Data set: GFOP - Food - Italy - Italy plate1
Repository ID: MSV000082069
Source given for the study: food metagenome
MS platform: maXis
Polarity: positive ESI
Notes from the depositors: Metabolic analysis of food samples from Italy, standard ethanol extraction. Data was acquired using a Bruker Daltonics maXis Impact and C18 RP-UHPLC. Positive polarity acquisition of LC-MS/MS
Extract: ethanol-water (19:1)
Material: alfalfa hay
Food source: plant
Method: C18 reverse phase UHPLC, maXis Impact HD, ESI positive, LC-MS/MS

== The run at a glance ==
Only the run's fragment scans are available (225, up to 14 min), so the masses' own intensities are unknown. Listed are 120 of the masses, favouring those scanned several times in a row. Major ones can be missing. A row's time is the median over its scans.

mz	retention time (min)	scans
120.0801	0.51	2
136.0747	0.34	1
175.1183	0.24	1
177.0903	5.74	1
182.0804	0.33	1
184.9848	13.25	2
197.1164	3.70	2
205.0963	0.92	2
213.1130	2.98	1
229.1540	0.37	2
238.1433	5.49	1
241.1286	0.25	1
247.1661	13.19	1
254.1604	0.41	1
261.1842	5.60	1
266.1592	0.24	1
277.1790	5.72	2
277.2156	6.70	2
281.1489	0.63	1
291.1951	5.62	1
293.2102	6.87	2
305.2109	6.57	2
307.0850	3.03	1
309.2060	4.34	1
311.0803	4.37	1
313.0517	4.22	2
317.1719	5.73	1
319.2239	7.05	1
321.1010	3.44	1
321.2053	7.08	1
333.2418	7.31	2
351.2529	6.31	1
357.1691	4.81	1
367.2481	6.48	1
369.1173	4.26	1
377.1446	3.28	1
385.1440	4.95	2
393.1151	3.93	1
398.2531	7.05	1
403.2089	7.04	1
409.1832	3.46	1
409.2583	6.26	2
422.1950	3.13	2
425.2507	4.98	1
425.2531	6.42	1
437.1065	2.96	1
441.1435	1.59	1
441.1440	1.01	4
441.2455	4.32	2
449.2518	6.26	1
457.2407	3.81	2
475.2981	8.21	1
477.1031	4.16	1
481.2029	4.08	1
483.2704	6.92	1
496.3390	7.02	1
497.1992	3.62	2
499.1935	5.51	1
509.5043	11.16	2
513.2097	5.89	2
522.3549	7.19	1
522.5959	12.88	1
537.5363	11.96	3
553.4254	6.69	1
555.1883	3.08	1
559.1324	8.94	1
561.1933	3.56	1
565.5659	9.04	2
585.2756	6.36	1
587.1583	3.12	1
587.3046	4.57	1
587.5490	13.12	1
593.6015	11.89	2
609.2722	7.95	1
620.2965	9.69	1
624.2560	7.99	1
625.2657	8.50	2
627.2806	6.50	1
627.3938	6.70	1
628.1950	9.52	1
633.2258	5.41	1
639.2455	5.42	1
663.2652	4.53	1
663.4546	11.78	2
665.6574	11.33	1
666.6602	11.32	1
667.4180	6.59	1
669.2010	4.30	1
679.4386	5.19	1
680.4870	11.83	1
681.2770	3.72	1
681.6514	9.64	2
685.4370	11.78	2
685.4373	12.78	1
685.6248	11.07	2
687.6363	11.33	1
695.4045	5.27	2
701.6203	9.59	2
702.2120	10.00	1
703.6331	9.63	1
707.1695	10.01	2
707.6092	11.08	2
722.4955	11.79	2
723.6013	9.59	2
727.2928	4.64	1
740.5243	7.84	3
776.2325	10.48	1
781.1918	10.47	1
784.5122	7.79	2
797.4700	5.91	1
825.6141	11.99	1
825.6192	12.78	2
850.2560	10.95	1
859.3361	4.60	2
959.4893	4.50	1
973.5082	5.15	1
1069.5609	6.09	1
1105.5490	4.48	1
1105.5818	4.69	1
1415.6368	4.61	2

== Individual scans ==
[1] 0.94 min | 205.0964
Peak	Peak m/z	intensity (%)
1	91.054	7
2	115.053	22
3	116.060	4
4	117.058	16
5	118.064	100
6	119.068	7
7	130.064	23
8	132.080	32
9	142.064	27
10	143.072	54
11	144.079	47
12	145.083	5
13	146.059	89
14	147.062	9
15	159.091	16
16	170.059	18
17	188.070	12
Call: Putatively Tryptophan (C11H12N2O2, [M+H]+): NC(Cc1c[nH]c2ccccc12)C(=O)O.
Assigned peaks: m/z 91.054 C7H7+; m/z 115.053 C9H7+; m/z 118.064 C8H8N+ from *c1c[nH]c2ccccc12; m/z 130.064 C9H8N+ indolylmethyl (quinolinium); m/z 132.080 C9H10N+ from *Cc1c[nH]c2ccccc12; m/z 142.064 C10H8N+; m/z 143.072 C10H9N+•; m/z 144.079 C10H10N+; m/z 146.059 C9H8NO+; m/z 159.091 C10H11N2+ tryptophan immonium; m/z 170.059 C11H8NO+; m/z 188.070 C11H10NO2+

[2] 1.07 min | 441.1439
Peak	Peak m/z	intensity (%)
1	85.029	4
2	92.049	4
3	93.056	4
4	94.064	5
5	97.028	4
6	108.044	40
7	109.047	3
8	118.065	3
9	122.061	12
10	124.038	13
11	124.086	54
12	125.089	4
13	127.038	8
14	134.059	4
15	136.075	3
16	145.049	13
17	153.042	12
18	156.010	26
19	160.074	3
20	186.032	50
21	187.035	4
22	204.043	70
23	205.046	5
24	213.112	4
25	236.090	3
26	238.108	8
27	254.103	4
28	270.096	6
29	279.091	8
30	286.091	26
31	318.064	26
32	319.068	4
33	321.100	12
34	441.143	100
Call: Likely Cc1cc(C)nc(NS(=O)(=O)c2ccc(NC3OC(CO)C(O)C(O)C3O)cc2)n1 (C18H24N4O7S, [M+H]+). Class: Benzene and substituted derivatives.
Assigned peaks: m/z 85.029 C4H5O2+; m/z 92.049 C6H6N+; m/z 94.064 C6H8N+; m/z 97.028 C5H5O2+; m/z 108.044 C6H6NO+; m/z 118.065 C8H8N+; m/z 124.038 C6H6NO2+; m/z 124.086 C6H10N3+ from *Nc1nc(C)cc(C)n1; m/z 127.038 C6H7O3+; m/z 134.059 C8H8NO+; m/z 136.075 C8H10NO+; m/z 145.049 C6H9O4+; m/z 153.042 C7H7NO3+•; m/z 156.010 C6H6NO2S+; m/z 160.074 C10H10NO+; m/z 213.112 C12H13N4+; m/z 236.090 C12H14NO4+; m/z 270.096 C12H16NO6+; m/z 286.091 C12H16NO7+; m/z 318.064 C15H14N2O4S+•; m/z 321.100 C14H17N4O3S+; m/z 441.143 C18H25N4O7S+ (precursor)
Candidates for C18H24N4O7S [M+H]+, with the chance of each: 75% Cc1cc(C)nc(NS(=O)(=O)c2ccc(NC3OC(CO)C(O)C(O)C3O)cc2)n1; 25% not listed

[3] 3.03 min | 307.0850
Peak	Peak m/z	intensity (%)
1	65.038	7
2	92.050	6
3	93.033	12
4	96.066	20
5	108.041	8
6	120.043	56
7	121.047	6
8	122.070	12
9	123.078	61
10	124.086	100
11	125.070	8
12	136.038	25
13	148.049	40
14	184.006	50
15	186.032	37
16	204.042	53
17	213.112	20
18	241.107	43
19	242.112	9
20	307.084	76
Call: Likely Cc1cc(C)nc(NS(=O)(=O)c2ccc(NC=O)cc2)n1 (C13H14N4O3S, [M+H]+). Class: Benzene and substituted derivatives.
Assigned peaks: m/z 65.038 C5H5+; m/z 92.050 C6H6N+; m/z 93.033 C6H5O+; m/z 120.043 C7H6NO+ from *c1ccc(NC=O)cc1; m/z 122.070 C6H8N3+ from *Nc1nc(C)cc(C)n1; m/z 123.078 C6H9N3+•; m/z 124.086 C6H10N3+ from *Nc1nc(C)cc(C)n1; m/z 125.070 C6H9N2O+; m/z 136.038 C7H6NO2+; m/z 184.006 C7H6NO3S+ from *S(=O)(=O)c1ccc(NC=O)cc1; m/z 186.032 C6H8N3O2S+ from *S(=O)(=O)Nc1nc(C)cc(C)n1; m/z 204.042 C6H10N3O3S+; m/z 213.112 C12H13N4+; m/z 241.107 C13H13N4O+; m/z 307.084 C13H15N4O3S+ (precursor)
Candidates for C13H14N4O3S [M+H]+, with the chance of each: 72% Cc1cc(C)nc(NS(=O)(=O)c2ccc(NC=O)cc2)n1; 28% not listed

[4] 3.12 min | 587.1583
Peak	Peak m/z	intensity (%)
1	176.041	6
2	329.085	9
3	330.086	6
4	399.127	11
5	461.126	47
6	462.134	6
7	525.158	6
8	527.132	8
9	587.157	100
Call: Tentatively Cc1occc(=O)c1OC1OC(COC(=O)CC(C)(O)CC(=O)O)C(O)C(O)C1OC1OCC(O)(CO)C1O or a related isomer (C23H32O16, [M+Na]+). Class: Saccharolipids.
Assigned peaks: m/z 329.085 C14H17O9+; m/z 399.127 C18H23O10+; m/z 461.126 C19H25O13+; m/z 462.134 C19H26O13+•; m/z 527.132 C21H28NaO14+; m/z 587.157 C23H32NaO16+ (precursor)

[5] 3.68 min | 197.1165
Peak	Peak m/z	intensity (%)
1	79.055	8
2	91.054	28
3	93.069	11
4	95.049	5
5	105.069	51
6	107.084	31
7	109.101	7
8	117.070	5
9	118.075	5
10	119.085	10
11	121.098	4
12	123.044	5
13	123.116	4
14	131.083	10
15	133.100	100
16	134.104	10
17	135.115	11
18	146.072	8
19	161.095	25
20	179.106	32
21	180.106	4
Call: C11H16O3, seen as [M+H]+. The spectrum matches Loliolide, CC1(C)CC(O)CC2(C)OC(=O)C=C12 (MSI level 2). Belongs to Organoheterocyclic compounds / Benzofurans.
Assigned peaks: m/z 91.054 C7H7+; m/z 93.069 C7H9+; m/z 95.049 C6H7O+; m/z 105.069 C8H9+; m/z 107.084 C8H11+; m/z 109.101 C8H13+; m/z 119.085 C9H11+; m/z 123.044 C7H7O2+; m/z 123.116 C9H15+; m/z 133.100 C10H13+; m/z 135.115 C10H15+; m/z 161.095 C11H13O+; m/z 179.106 C11H15O2+

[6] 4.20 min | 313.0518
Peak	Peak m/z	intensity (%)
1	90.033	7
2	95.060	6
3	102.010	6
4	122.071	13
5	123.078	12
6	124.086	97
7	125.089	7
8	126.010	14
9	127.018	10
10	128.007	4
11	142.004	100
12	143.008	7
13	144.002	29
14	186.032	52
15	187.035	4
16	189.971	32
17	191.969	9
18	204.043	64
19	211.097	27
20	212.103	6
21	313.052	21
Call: [M+H]+ of C12H13ClN4O2S; best candidate, uncertain: Cc1cc(C)nc(NS(=O)(=O)c2ccc(N)c(Cl)c2)n1. Class: Benzene and substituted derivatives.
Assigned peaks: m/z 90.033 C6H4N+; m/z 95.060 C5H7N2+; m/z 102.010 C4H5ClN+; m/z 122.071 C6H8N3+; m/z 123.078 C6H9N3+•; m/z 124.086 C6H10N3+; m/z 126.010 C6H5ClN+; m/z 142.004 C6H5ClNO+; m/z 186.032 C6H8N3O2S+; m/z 189.971 C6H5ClNO2S+; m/z 204.043 C11H9ClN2+•; m/z 211.097 C12H11N4+; m/z 313.052 C12H14ClN4O2S+ (precursor)
Candidates for C12H13ClN4O2S [M+H]+, with the chance of each: 65% Cc1cc(C)nc(NS(=O)(=O)c2ccc(N)c(Cl)c2)n1; 5% Cc1cc(C)nc(NS(=O)(=O)c2ccc(N)cc2Cl)n1; 30% not listed

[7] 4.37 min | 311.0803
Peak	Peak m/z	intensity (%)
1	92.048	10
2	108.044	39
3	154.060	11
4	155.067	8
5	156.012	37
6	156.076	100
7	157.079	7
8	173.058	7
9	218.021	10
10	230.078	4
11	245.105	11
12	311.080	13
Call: Likely Sulfadimethoxine, COc1cc(NS(=O)(=O)c2ccc(N)cc2)nc(OC)n1 (C12H14N4O4S, [M+H]+). Class: Benzene and substituted derivatives.
Assigned peaks: m/z 92.048 C6H6N+ from *c1ccc(N)cc1; m/z 108.044 C6H6NO+; m/z 154.060 C6H8N3O2+ from *Nc1cc(OC)nc(OC)n1; m/z 156.012 C6H6NO2S+ from *S(=O)(=O)c1ccc(N)cc1; m/z 156.076 C6H10N3O2+ from *Nc1cc(OC)nc(OC)n1; m/z 218.021 C6H8N3O4S+ from *S(=O)(=O)Nc1cc(OC)nc(OC)n1; m/z 311.080 C12H15N4O4S+ (precursor)
Candidates for C12H14N4O4S [M+H]+, with the chance of each: 79% Sulfadimethoxine, COc1cc(NS(=O)(=O)c2ccc(N)cc2)nc(OC)n1; 9% sulphamoprine, COc1cc(OC)nc(NS(=O)(=O)c2ccc(N)cc2)n1; 5% Sulfadoxine, COc1ncnc(NS(=O)(=O)c2ccc(N)cc2)c1OC; 7% not listed

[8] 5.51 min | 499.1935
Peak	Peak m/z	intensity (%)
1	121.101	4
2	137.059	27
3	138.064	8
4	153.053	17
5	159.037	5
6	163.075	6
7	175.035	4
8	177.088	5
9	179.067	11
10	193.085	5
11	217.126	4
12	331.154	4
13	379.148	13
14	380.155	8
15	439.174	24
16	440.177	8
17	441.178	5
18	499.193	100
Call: [M+Na]+ of C25H32O9; best candidate, uncertain: COc1cc(CCC(CC(CCc2cc(O)c(O)c(OC)c2)OC(C)=O)OC(C)=O)ccc1O.
Assigned peaks: m/z 121.101 C9H13+; m/z 137.059 C8H9O2+; m/z 153.053 C8H9O3+; m/z 163.075 C10H11O2+; m/z 177.088 C9H14NaO2+; m/z 179.067 C8H12NaO3+; m/z 193.085 C11H13O3+; m/z 439.174 C25H27O7+; m/z 499.193 C25H32NaO9+ (precursor)
Candidates for C25H32O9 [M+Na]+, with the chance of each: 55% COc1cc(CCC(CC(CCc2cc(O)c(O)c(OC)c2)OC(C)=O)OC(C)=O)ccc1O; 45% not listed

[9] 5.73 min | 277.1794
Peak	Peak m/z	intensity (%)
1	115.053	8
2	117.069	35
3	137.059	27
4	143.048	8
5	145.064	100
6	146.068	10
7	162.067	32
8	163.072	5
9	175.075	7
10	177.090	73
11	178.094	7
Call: C17H26O4, seen as [M+H-H2O]+. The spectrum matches 6-Gingerol, c1cc(CCC(=O)CC(O)CCCCC)cc(OC)c1O (MSI level 2).
Assigned peaks: m/z 115.053 C9H7+; m/z 117.069 C9H9+; m/z 137.059 C8H9O2+; m/z 143.048 C10H7O+; m/z 145.064 C10H9O+; m/z 162.067 C10H10O2+•; m/z 175.075 C11H11O2+; m/z 177.090 C11H13O2+

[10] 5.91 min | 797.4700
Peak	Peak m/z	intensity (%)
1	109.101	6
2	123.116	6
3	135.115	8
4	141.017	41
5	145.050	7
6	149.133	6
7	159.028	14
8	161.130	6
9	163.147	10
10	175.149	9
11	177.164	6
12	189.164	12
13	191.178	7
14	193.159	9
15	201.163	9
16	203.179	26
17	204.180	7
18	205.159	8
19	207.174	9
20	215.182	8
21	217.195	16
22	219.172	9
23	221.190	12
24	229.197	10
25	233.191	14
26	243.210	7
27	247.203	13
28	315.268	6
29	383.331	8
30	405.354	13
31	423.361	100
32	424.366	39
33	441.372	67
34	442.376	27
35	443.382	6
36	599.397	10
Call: Tentatively Soyasaponin III, CC1(C)CC(O)C2(C)CCC3(C)C(=CCC4C5(C)CCC(OC6OC(C(=O)O)C(O)C(O)C6OC6OC(CO)C(O)C(O)C6O)C(C)(CO)C5CCC43C)C2C1 or a related isomer (C42H68O14, [M+H]+). Class: Prenol lipids.
Assigned peaks: m/z 109.101 C8H13+; m/z 123.116 C9H15+; m/z 141.017 C6H5O4+; m/z 159.028 C6H7O5+; m/z 163.147 C12H19+; m/z 177.164 C13H21+; m/z 191.178 C14H23+; m/z 201.163 C15H21+; m/z 203.179 C15H23+; m/z 207.174 C14H23O+; m/z 219.172 C15H23O+; m/z 243.210 C18H27+; m/z 405.354 C23H49O5+; m/z 423.361 C30H47O+; m/z 441.372 C30H49O2+; m/z 599.397 C29H59O12+

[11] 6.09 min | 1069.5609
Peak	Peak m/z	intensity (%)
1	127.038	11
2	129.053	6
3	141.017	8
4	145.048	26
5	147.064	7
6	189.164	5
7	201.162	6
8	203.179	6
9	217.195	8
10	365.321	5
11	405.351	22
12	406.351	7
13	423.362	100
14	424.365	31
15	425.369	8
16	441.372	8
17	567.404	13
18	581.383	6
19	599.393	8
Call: Likely Soyasaponin bg, CC1=C(O)C(=O)CC(OC2CC(C)(C)CC3C4=CCC5C6(C)CCC(OC7OC(C(=O)O)C(O)C(O)C7OC7OC(CO)C(O)C(O)C7OC7OC(C)C(O)C(O)C7O)C(C)(CO)C6CCC5(C)C4(C)CCC23C)O1 or a close isomer (C54H84O21, [M+H]+).
Assigned peaks: m/z 127.038 C6H7O3+; m/z 129.053 C6H9O3+; m/z 141.017 C6H5O4+; m/z 145.048 C6H9O4+; m/z 147.064 C6H11O4+; m/z 201.162 C15H21+; m/z 405.351 C30H45+; m/z 423.362 C30H47O+; m/z 441.372 C30H49O2+; m/z 599.393 C36H55O7+

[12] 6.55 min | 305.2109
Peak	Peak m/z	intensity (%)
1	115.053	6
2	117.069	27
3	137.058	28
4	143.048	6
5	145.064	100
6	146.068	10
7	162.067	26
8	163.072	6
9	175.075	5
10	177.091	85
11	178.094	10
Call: Likely 8-Gingerol, CCCCCCCC(O)CC(=O)CCc1ccc(O)c(OC)c1 (C19H30O4, [M+H-H2O]+). Class: Phenols.
Assigned peaks: m/z 115.053 C9H7+; m/z 117.069 C9H9+; m/z 137.058 C8H9O2+ from *Cc1ccc(O)c(OC)c1; m/z 143.048 C10H7O+; m/z 145.064 C10H9O+; m/z 162.067 C10H10O2+•; m/z 175.075 C11H11O2+; m/z 177.091 C11H13O2+
Candidates for C19H30O4 [M+H-H2O]+, with the chance of each: 73% 8-Gingerol, CCCCCCCC(O)CC(=O)CCc1ccc(O)c(OC)c1; 27% not listed

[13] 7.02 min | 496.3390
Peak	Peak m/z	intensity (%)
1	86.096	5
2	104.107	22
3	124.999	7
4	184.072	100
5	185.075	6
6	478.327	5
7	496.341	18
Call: Lipid: LPC 16:0 (C24H50NO7P, [M+H]+).
Assigned peaks: m/z 86.096 C5H12N+; m/z 104.107 C5H14NO+; m/z 124.999 C2H6O4P+; m/z 184.072 C5H15NO4P+; m/z 478.327 C24H49NO6P+; m/z 496.341 C24H51NO7P+ (precursor)

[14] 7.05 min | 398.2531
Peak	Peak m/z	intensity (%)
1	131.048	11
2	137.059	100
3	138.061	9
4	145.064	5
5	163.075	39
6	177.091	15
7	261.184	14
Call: Tentatively Diacetoxy-6-gingerdiol, CCCCCC(CC(CCc1ccc(O)c(OC)c1)OC(C)=O)OC(C)=O or a related isomer (C21H32O6, [M+NH4]+). Class: Fatty Acyls.
Assigned peaks: m/z 131.048 C9H7O+; m/z 137.059 C8H9O2+; m/z 145.064 C10H9O+; m/z 163.075 C10H11O2+; m/z 261.184 C17H25O2+

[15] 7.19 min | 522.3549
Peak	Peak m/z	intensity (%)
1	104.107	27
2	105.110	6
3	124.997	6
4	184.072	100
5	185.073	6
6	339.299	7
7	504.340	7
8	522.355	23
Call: [M+H]+ of LPC 18:1, C26H52NO7P (rule-based lipid annotation).
Assigned peaks: m/z 104.107 C5H14NO+; m/z 184.072 C5H15NO4P+; m/z 522.355 C26H53NO7P+ (precursor)

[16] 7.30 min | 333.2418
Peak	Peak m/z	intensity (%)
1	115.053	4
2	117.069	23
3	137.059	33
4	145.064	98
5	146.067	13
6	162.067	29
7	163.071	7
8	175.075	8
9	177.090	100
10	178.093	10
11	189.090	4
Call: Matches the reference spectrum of 10-Gingerol. Formula C21H34O4, ion [M+H-H2O]+, structure CCCCCCCCCC(O)CC(=O)CCc1ccc(O)c(OC)c1. Chain, branch and double-bond positions are not determined. Belongs to Phenols.
Assigned peaks: m/z 117.069 C9H9+; m/z 137.059 C8H9O2+; m/z 145.064 C10H9O+; m/z 162.067 C10H10O2+•; m/z 177.090 C11H13O2+

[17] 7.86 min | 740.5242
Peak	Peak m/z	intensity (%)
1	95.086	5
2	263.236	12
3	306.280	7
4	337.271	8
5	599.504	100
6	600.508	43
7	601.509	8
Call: Lipid: PE 36:4 (C41H74NO8P, [M+H]+).
Assigned peaks: m/z 263.236 C18H31O+; m/z 337.271 C21H37O3+

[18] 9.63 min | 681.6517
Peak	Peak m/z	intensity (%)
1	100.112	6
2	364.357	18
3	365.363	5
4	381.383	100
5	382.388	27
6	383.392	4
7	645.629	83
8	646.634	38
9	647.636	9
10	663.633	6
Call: Tentatively CCCCCCC(O)CCCCCCCCCCC(=O)NCCCCCCNC(=O)CCCCCCCCCCC(O)CCCCCC or a related isomer (C42H84N2O4, [M+H]+).
Assigned peaks: m/z 100.112 C6H14N+; m/z 364.357 C24H46NO+; m/z 381.383 C24H49N2O+

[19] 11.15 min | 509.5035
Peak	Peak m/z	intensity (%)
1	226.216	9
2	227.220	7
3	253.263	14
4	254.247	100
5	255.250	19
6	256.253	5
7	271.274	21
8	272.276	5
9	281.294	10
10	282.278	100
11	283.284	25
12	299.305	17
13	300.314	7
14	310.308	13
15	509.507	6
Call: Tentatively N-[2-(tetradecanoylamino)ethyl]hexadecanamide, CCCCCCCCCCCCCCCC(=O)NCCNC(=O)CCCCCCCCCCCCC or a related isomer (C32H64N2O2, [M+H]+). Class: Fatty Acyls.
Assigned peaks: m/z 226.216 C14H28NO+; m/z 253.263 C16H33N2+; m/z 254.247 C16H32NO+; m/z 271.274 C16H35N2O+; m/z 281.294 C18H37N2+; m/z 282.278 C18H36NO+; m/z 299.305 C18H39N2O+; m/z 310.308 C20H40NO+; m/z 509.507 C32H65N2O2+ (precursor)

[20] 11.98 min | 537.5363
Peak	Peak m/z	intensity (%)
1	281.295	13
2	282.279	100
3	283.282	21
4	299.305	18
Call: Tentatively N-[2-(hexadecanoylamino)ethyl]hexadecanamide, CCCCCCCCCCCCCCCC(=O)NCCNC(=O)CCCCCCCCCCCCCCC or a related isomer (C34H68N2O2, [M+H]+). Class: Fatty Acyls.
Assigned peaks: m/z 282.279 C18H36NO+; m/z 299.305 C18H39N2O+

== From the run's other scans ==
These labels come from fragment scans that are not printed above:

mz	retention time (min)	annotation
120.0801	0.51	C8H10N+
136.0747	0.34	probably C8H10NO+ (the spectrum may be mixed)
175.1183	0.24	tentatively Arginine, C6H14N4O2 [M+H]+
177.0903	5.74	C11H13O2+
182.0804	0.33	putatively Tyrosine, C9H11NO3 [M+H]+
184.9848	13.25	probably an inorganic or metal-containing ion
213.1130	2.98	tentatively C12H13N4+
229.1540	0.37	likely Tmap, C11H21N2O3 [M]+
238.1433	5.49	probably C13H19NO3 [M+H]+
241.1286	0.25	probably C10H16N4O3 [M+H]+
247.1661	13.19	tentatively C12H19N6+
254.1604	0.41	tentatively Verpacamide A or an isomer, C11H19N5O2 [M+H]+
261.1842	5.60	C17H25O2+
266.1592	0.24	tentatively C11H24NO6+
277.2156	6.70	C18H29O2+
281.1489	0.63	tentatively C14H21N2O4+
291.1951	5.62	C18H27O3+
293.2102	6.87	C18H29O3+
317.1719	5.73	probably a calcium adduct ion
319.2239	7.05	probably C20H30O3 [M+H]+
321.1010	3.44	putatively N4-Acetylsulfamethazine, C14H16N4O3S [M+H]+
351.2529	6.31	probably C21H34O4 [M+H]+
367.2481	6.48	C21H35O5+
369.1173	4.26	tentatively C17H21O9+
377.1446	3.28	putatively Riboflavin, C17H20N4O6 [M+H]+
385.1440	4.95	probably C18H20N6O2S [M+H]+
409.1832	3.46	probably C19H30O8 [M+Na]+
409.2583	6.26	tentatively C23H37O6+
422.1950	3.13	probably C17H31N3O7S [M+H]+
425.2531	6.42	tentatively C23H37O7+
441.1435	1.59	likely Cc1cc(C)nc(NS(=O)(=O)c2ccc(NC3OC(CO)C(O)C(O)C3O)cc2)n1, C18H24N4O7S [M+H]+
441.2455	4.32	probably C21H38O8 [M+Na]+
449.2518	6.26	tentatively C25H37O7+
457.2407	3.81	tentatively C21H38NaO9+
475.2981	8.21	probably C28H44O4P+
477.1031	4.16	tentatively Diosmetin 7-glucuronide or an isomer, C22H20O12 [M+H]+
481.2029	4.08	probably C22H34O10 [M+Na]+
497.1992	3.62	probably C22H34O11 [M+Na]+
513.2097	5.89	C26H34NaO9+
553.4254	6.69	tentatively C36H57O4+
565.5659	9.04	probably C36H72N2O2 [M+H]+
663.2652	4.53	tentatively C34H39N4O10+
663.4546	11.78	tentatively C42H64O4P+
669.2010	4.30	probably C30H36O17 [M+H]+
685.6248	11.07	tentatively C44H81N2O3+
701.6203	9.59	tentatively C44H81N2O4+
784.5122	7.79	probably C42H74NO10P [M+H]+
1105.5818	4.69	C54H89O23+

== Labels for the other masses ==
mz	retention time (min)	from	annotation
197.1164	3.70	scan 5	putatively Loliolide, C11H16O3 [M+H]+
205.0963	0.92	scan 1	putatively Tryptophan, C11H12N2O2 [M+H]+
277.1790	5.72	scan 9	putatively 6-Gingerol, C17H26O4 [M+H-H2O]+
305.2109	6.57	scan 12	likely 8-Gingerol, C19H30O4 [M+H-H2O]+
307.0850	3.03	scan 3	likely Cc1cc(C)nc(NS(=O)(=O)c2ccc(NC=O)cc2)n1, C13H14N4O3S [M+H]+
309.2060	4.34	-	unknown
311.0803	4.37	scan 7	likely Sulfadimethoxine, C12H14N4O4S [M+H]+, often an added standard
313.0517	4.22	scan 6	tentatively Cc1cc(C)nc(NS(=O)(=O)c2ccc(N)c(Cl)c2)n1, C12H13ClN4O2S [M+H]+, often an added standard
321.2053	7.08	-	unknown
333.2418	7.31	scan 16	putatively 10-Gingerol or an isomer, C21H34O4 [M+H-H2O]+
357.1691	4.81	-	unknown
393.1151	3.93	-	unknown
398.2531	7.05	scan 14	tentatively Diacetoxy-6-gingerdiol or an isomer, C21H32O6 [M+NH4]+
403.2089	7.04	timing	probably [M+Na]+ of the molecule that gives 398.2531 (tentatively Diacetoxy-6-gingerdiol or an isomer)
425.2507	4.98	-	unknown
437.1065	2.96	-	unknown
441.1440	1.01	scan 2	likely Cc1cc(C)nc(NS(=O)(=O)c2ccc(NC3OC(CO)C(O)C(O)C3O)cc2)n1, C18H24N4O7S [M+H]+
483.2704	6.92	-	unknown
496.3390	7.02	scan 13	LPC 16:0, C24H50NO7P [M+H]+
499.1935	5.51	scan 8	tentatively COc1cc(CCC(CC(CCc2cc(O)c(O)c(OC)c2)OC(C)=O)OC(C)=O)ccc1O, C25H32O9 [M+Na]+
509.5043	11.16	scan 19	tentatively N-[2-(tetradecanoylamino)ethyl]hexadecanamide or an isomer, C32H64N2O2 [M+H]+, usually a lab contaminant
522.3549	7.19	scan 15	LPC 18:1, C26H52NO7P [M+H]+
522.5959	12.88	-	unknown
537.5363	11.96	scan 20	tentatively N-[2-(hexadecanoylamino)ethyl]hexadecanamide or an isomer, C34H68N2O2 [M+H]+, usually a lab contaminant
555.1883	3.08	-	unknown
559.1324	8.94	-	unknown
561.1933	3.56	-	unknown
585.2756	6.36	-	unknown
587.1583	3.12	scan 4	tentatively Cc1occc(=O)c1OC1OC(COC(=O)CC(C)(O)CC(=O)O)C(O)C(O)C1OC1OCC(O)(CO)C1O or an isomer, C23H32O16 [M+Na]+
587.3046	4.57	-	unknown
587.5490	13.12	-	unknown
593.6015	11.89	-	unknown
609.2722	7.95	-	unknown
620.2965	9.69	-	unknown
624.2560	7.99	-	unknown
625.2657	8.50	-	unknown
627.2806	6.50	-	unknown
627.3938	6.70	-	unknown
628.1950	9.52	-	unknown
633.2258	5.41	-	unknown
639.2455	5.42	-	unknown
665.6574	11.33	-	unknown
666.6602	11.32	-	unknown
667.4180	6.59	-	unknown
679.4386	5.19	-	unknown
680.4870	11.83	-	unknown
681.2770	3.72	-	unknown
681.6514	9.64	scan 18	tentatively CCCCCCC(O)CCCCCCCCCCC(=O)NCCCCCCNC(=O)CCCCCCCCCCC(O)CCCCCC or an isomer, C42H84N2O4 [M+H]+, usually a lab contaminant
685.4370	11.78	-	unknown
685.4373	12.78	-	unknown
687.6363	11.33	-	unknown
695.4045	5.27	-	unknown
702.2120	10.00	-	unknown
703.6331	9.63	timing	probably [M+Na]+ of the molecule that gives 681.6514 (C42H84N2O4), usually a lab contaminant
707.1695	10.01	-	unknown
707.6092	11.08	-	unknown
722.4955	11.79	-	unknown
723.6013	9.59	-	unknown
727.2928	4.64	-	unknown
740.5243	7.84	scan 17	PE 36:4, C41H74NO8P [M+H]+
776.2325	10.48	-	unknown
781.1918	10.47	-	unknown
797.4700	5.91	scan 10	tentatively Soyasaponin III or an isomer, C42H68O14 [M+H]+
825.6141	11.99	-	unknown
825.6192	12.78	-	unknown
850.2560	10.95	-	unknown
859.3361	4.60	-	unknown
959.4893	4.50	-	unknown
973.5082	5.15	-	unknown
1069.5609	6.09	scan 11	likely Soyasaponin bg or an isomer, C54H84O21 [M+H]+
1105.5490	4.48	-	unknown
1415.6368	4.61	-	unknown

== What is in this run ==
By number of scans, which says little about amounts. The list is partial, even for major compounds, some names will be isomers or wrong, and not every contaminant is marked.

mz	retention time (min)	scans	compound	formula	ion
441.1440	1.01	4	likely Cc1cc(C)nc(NS(=O)(=O)c2ccc(NC3OC(CO)C(O)C(O)C3O)cc2)n1	C18H24N4O7S	[M+H]+
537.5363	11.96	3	tentatively N-[2-(hexadecanoylamino)ethyl]hexadecanamide or an isomer, usually a lab contaminant	C34H68N2O2	[M+H]+
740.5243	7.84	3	PE 36:4	C41H74NO8P	[M+H]+
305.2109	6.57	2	likely 8-Gingerol	C19H30O4	[M+H-H2O]+
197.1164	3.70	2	putatively Loliolide	C11H16O3	[M+H]+
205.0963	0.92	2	putatively Tryptophan	C11H12N2O2	[M+H]+
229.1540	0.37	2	likely Tmap	C11H21N2O3	[M]+
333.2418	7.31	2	putatively 10-Gingerol or an isomer	C21H34O4	[M+H-H2O]+
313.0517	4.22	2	tentatively Cc1cc(C)nc(NS(=O)(=O)c2ccc(N)c(Cl)c2)n1, often an added standard	C12H13ClN4O2S	[M+H]+
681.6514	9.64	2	tentatively CCCCCCC(O)CCCCCCCCCCC(=O)NCCCCCCNC(=O)CCCCCCCCCCC(O)CCCCCC or an isomer, usually a lab contaminant	C42H84N2O4	[M+H]+
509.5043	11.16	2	tentatively N-[2-(tetradecanoylamino)ethyl]hexadecanamide or an isomer, usually a lab contaminant	C32H64N2O2	[M+H]+
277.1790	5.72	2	putatively 6-Gingerol	C17H26O4	[M+H-H2O]+
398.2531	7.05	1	tentatively Diacetoxy-6-gingerdiol or an isomer	C21H32O6	[M+NH4]+
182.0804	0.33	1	putatively Tyrosine	C9H11NO3	[M+H]+
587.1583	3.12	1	tentatively Cc1occc(=O)c1OC1OC(COC(=O)CC(C)(O)CC(=O)O)C(O)C(O)C1OC1OCC(O)(CO)C1O or an isomer	C23H32O16	[M+Na]+
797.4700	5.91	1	tentatively Soyasaponin III or an isomer	C42H68O14	[M+H]+
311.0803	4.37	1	likely Sulfadimethoxine, often an added standard	C12H14N4O4S	[M+H]+
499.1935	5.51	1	tentatively COc1cc(CCC(CC(CCc2cc(O)c(O)c(OC)c2)OC(C)=O)OC(C)=O)ccc1O	C25H32O9	[M+Na]+
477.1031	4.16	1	tentatively Diosmetin 7-glucuronide or an isomer	C22H20O12	[M+H]+
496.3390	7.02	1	LPC 16:0	C24H50NO7P	[M+H]+
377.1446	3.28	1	putatively Riboflavin	C17H20N4O6	[M+H]+
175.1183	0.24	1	tentatively Arginine	C6H14N4O2	[M+H]+
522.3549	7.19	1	LPC 18:1	C26H52NO7P	[M+H]+
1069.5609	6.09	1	likely Soyasaponin bg or an isomer	C54H84O21	[M+H]+
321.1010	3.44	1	putatively N4-Acetylsulfamethazine	C14H16N4O3S	[M+H]+
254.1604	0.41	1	tentatively Verpacamide A or an isomer	C11H19N5O2	[M+H]+
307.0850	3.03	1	likely Cc1cc(C)nc(NS(=O)(=O)c2ccc(NC=O)cc2)n1	C13H14N4O3S	[M+H]+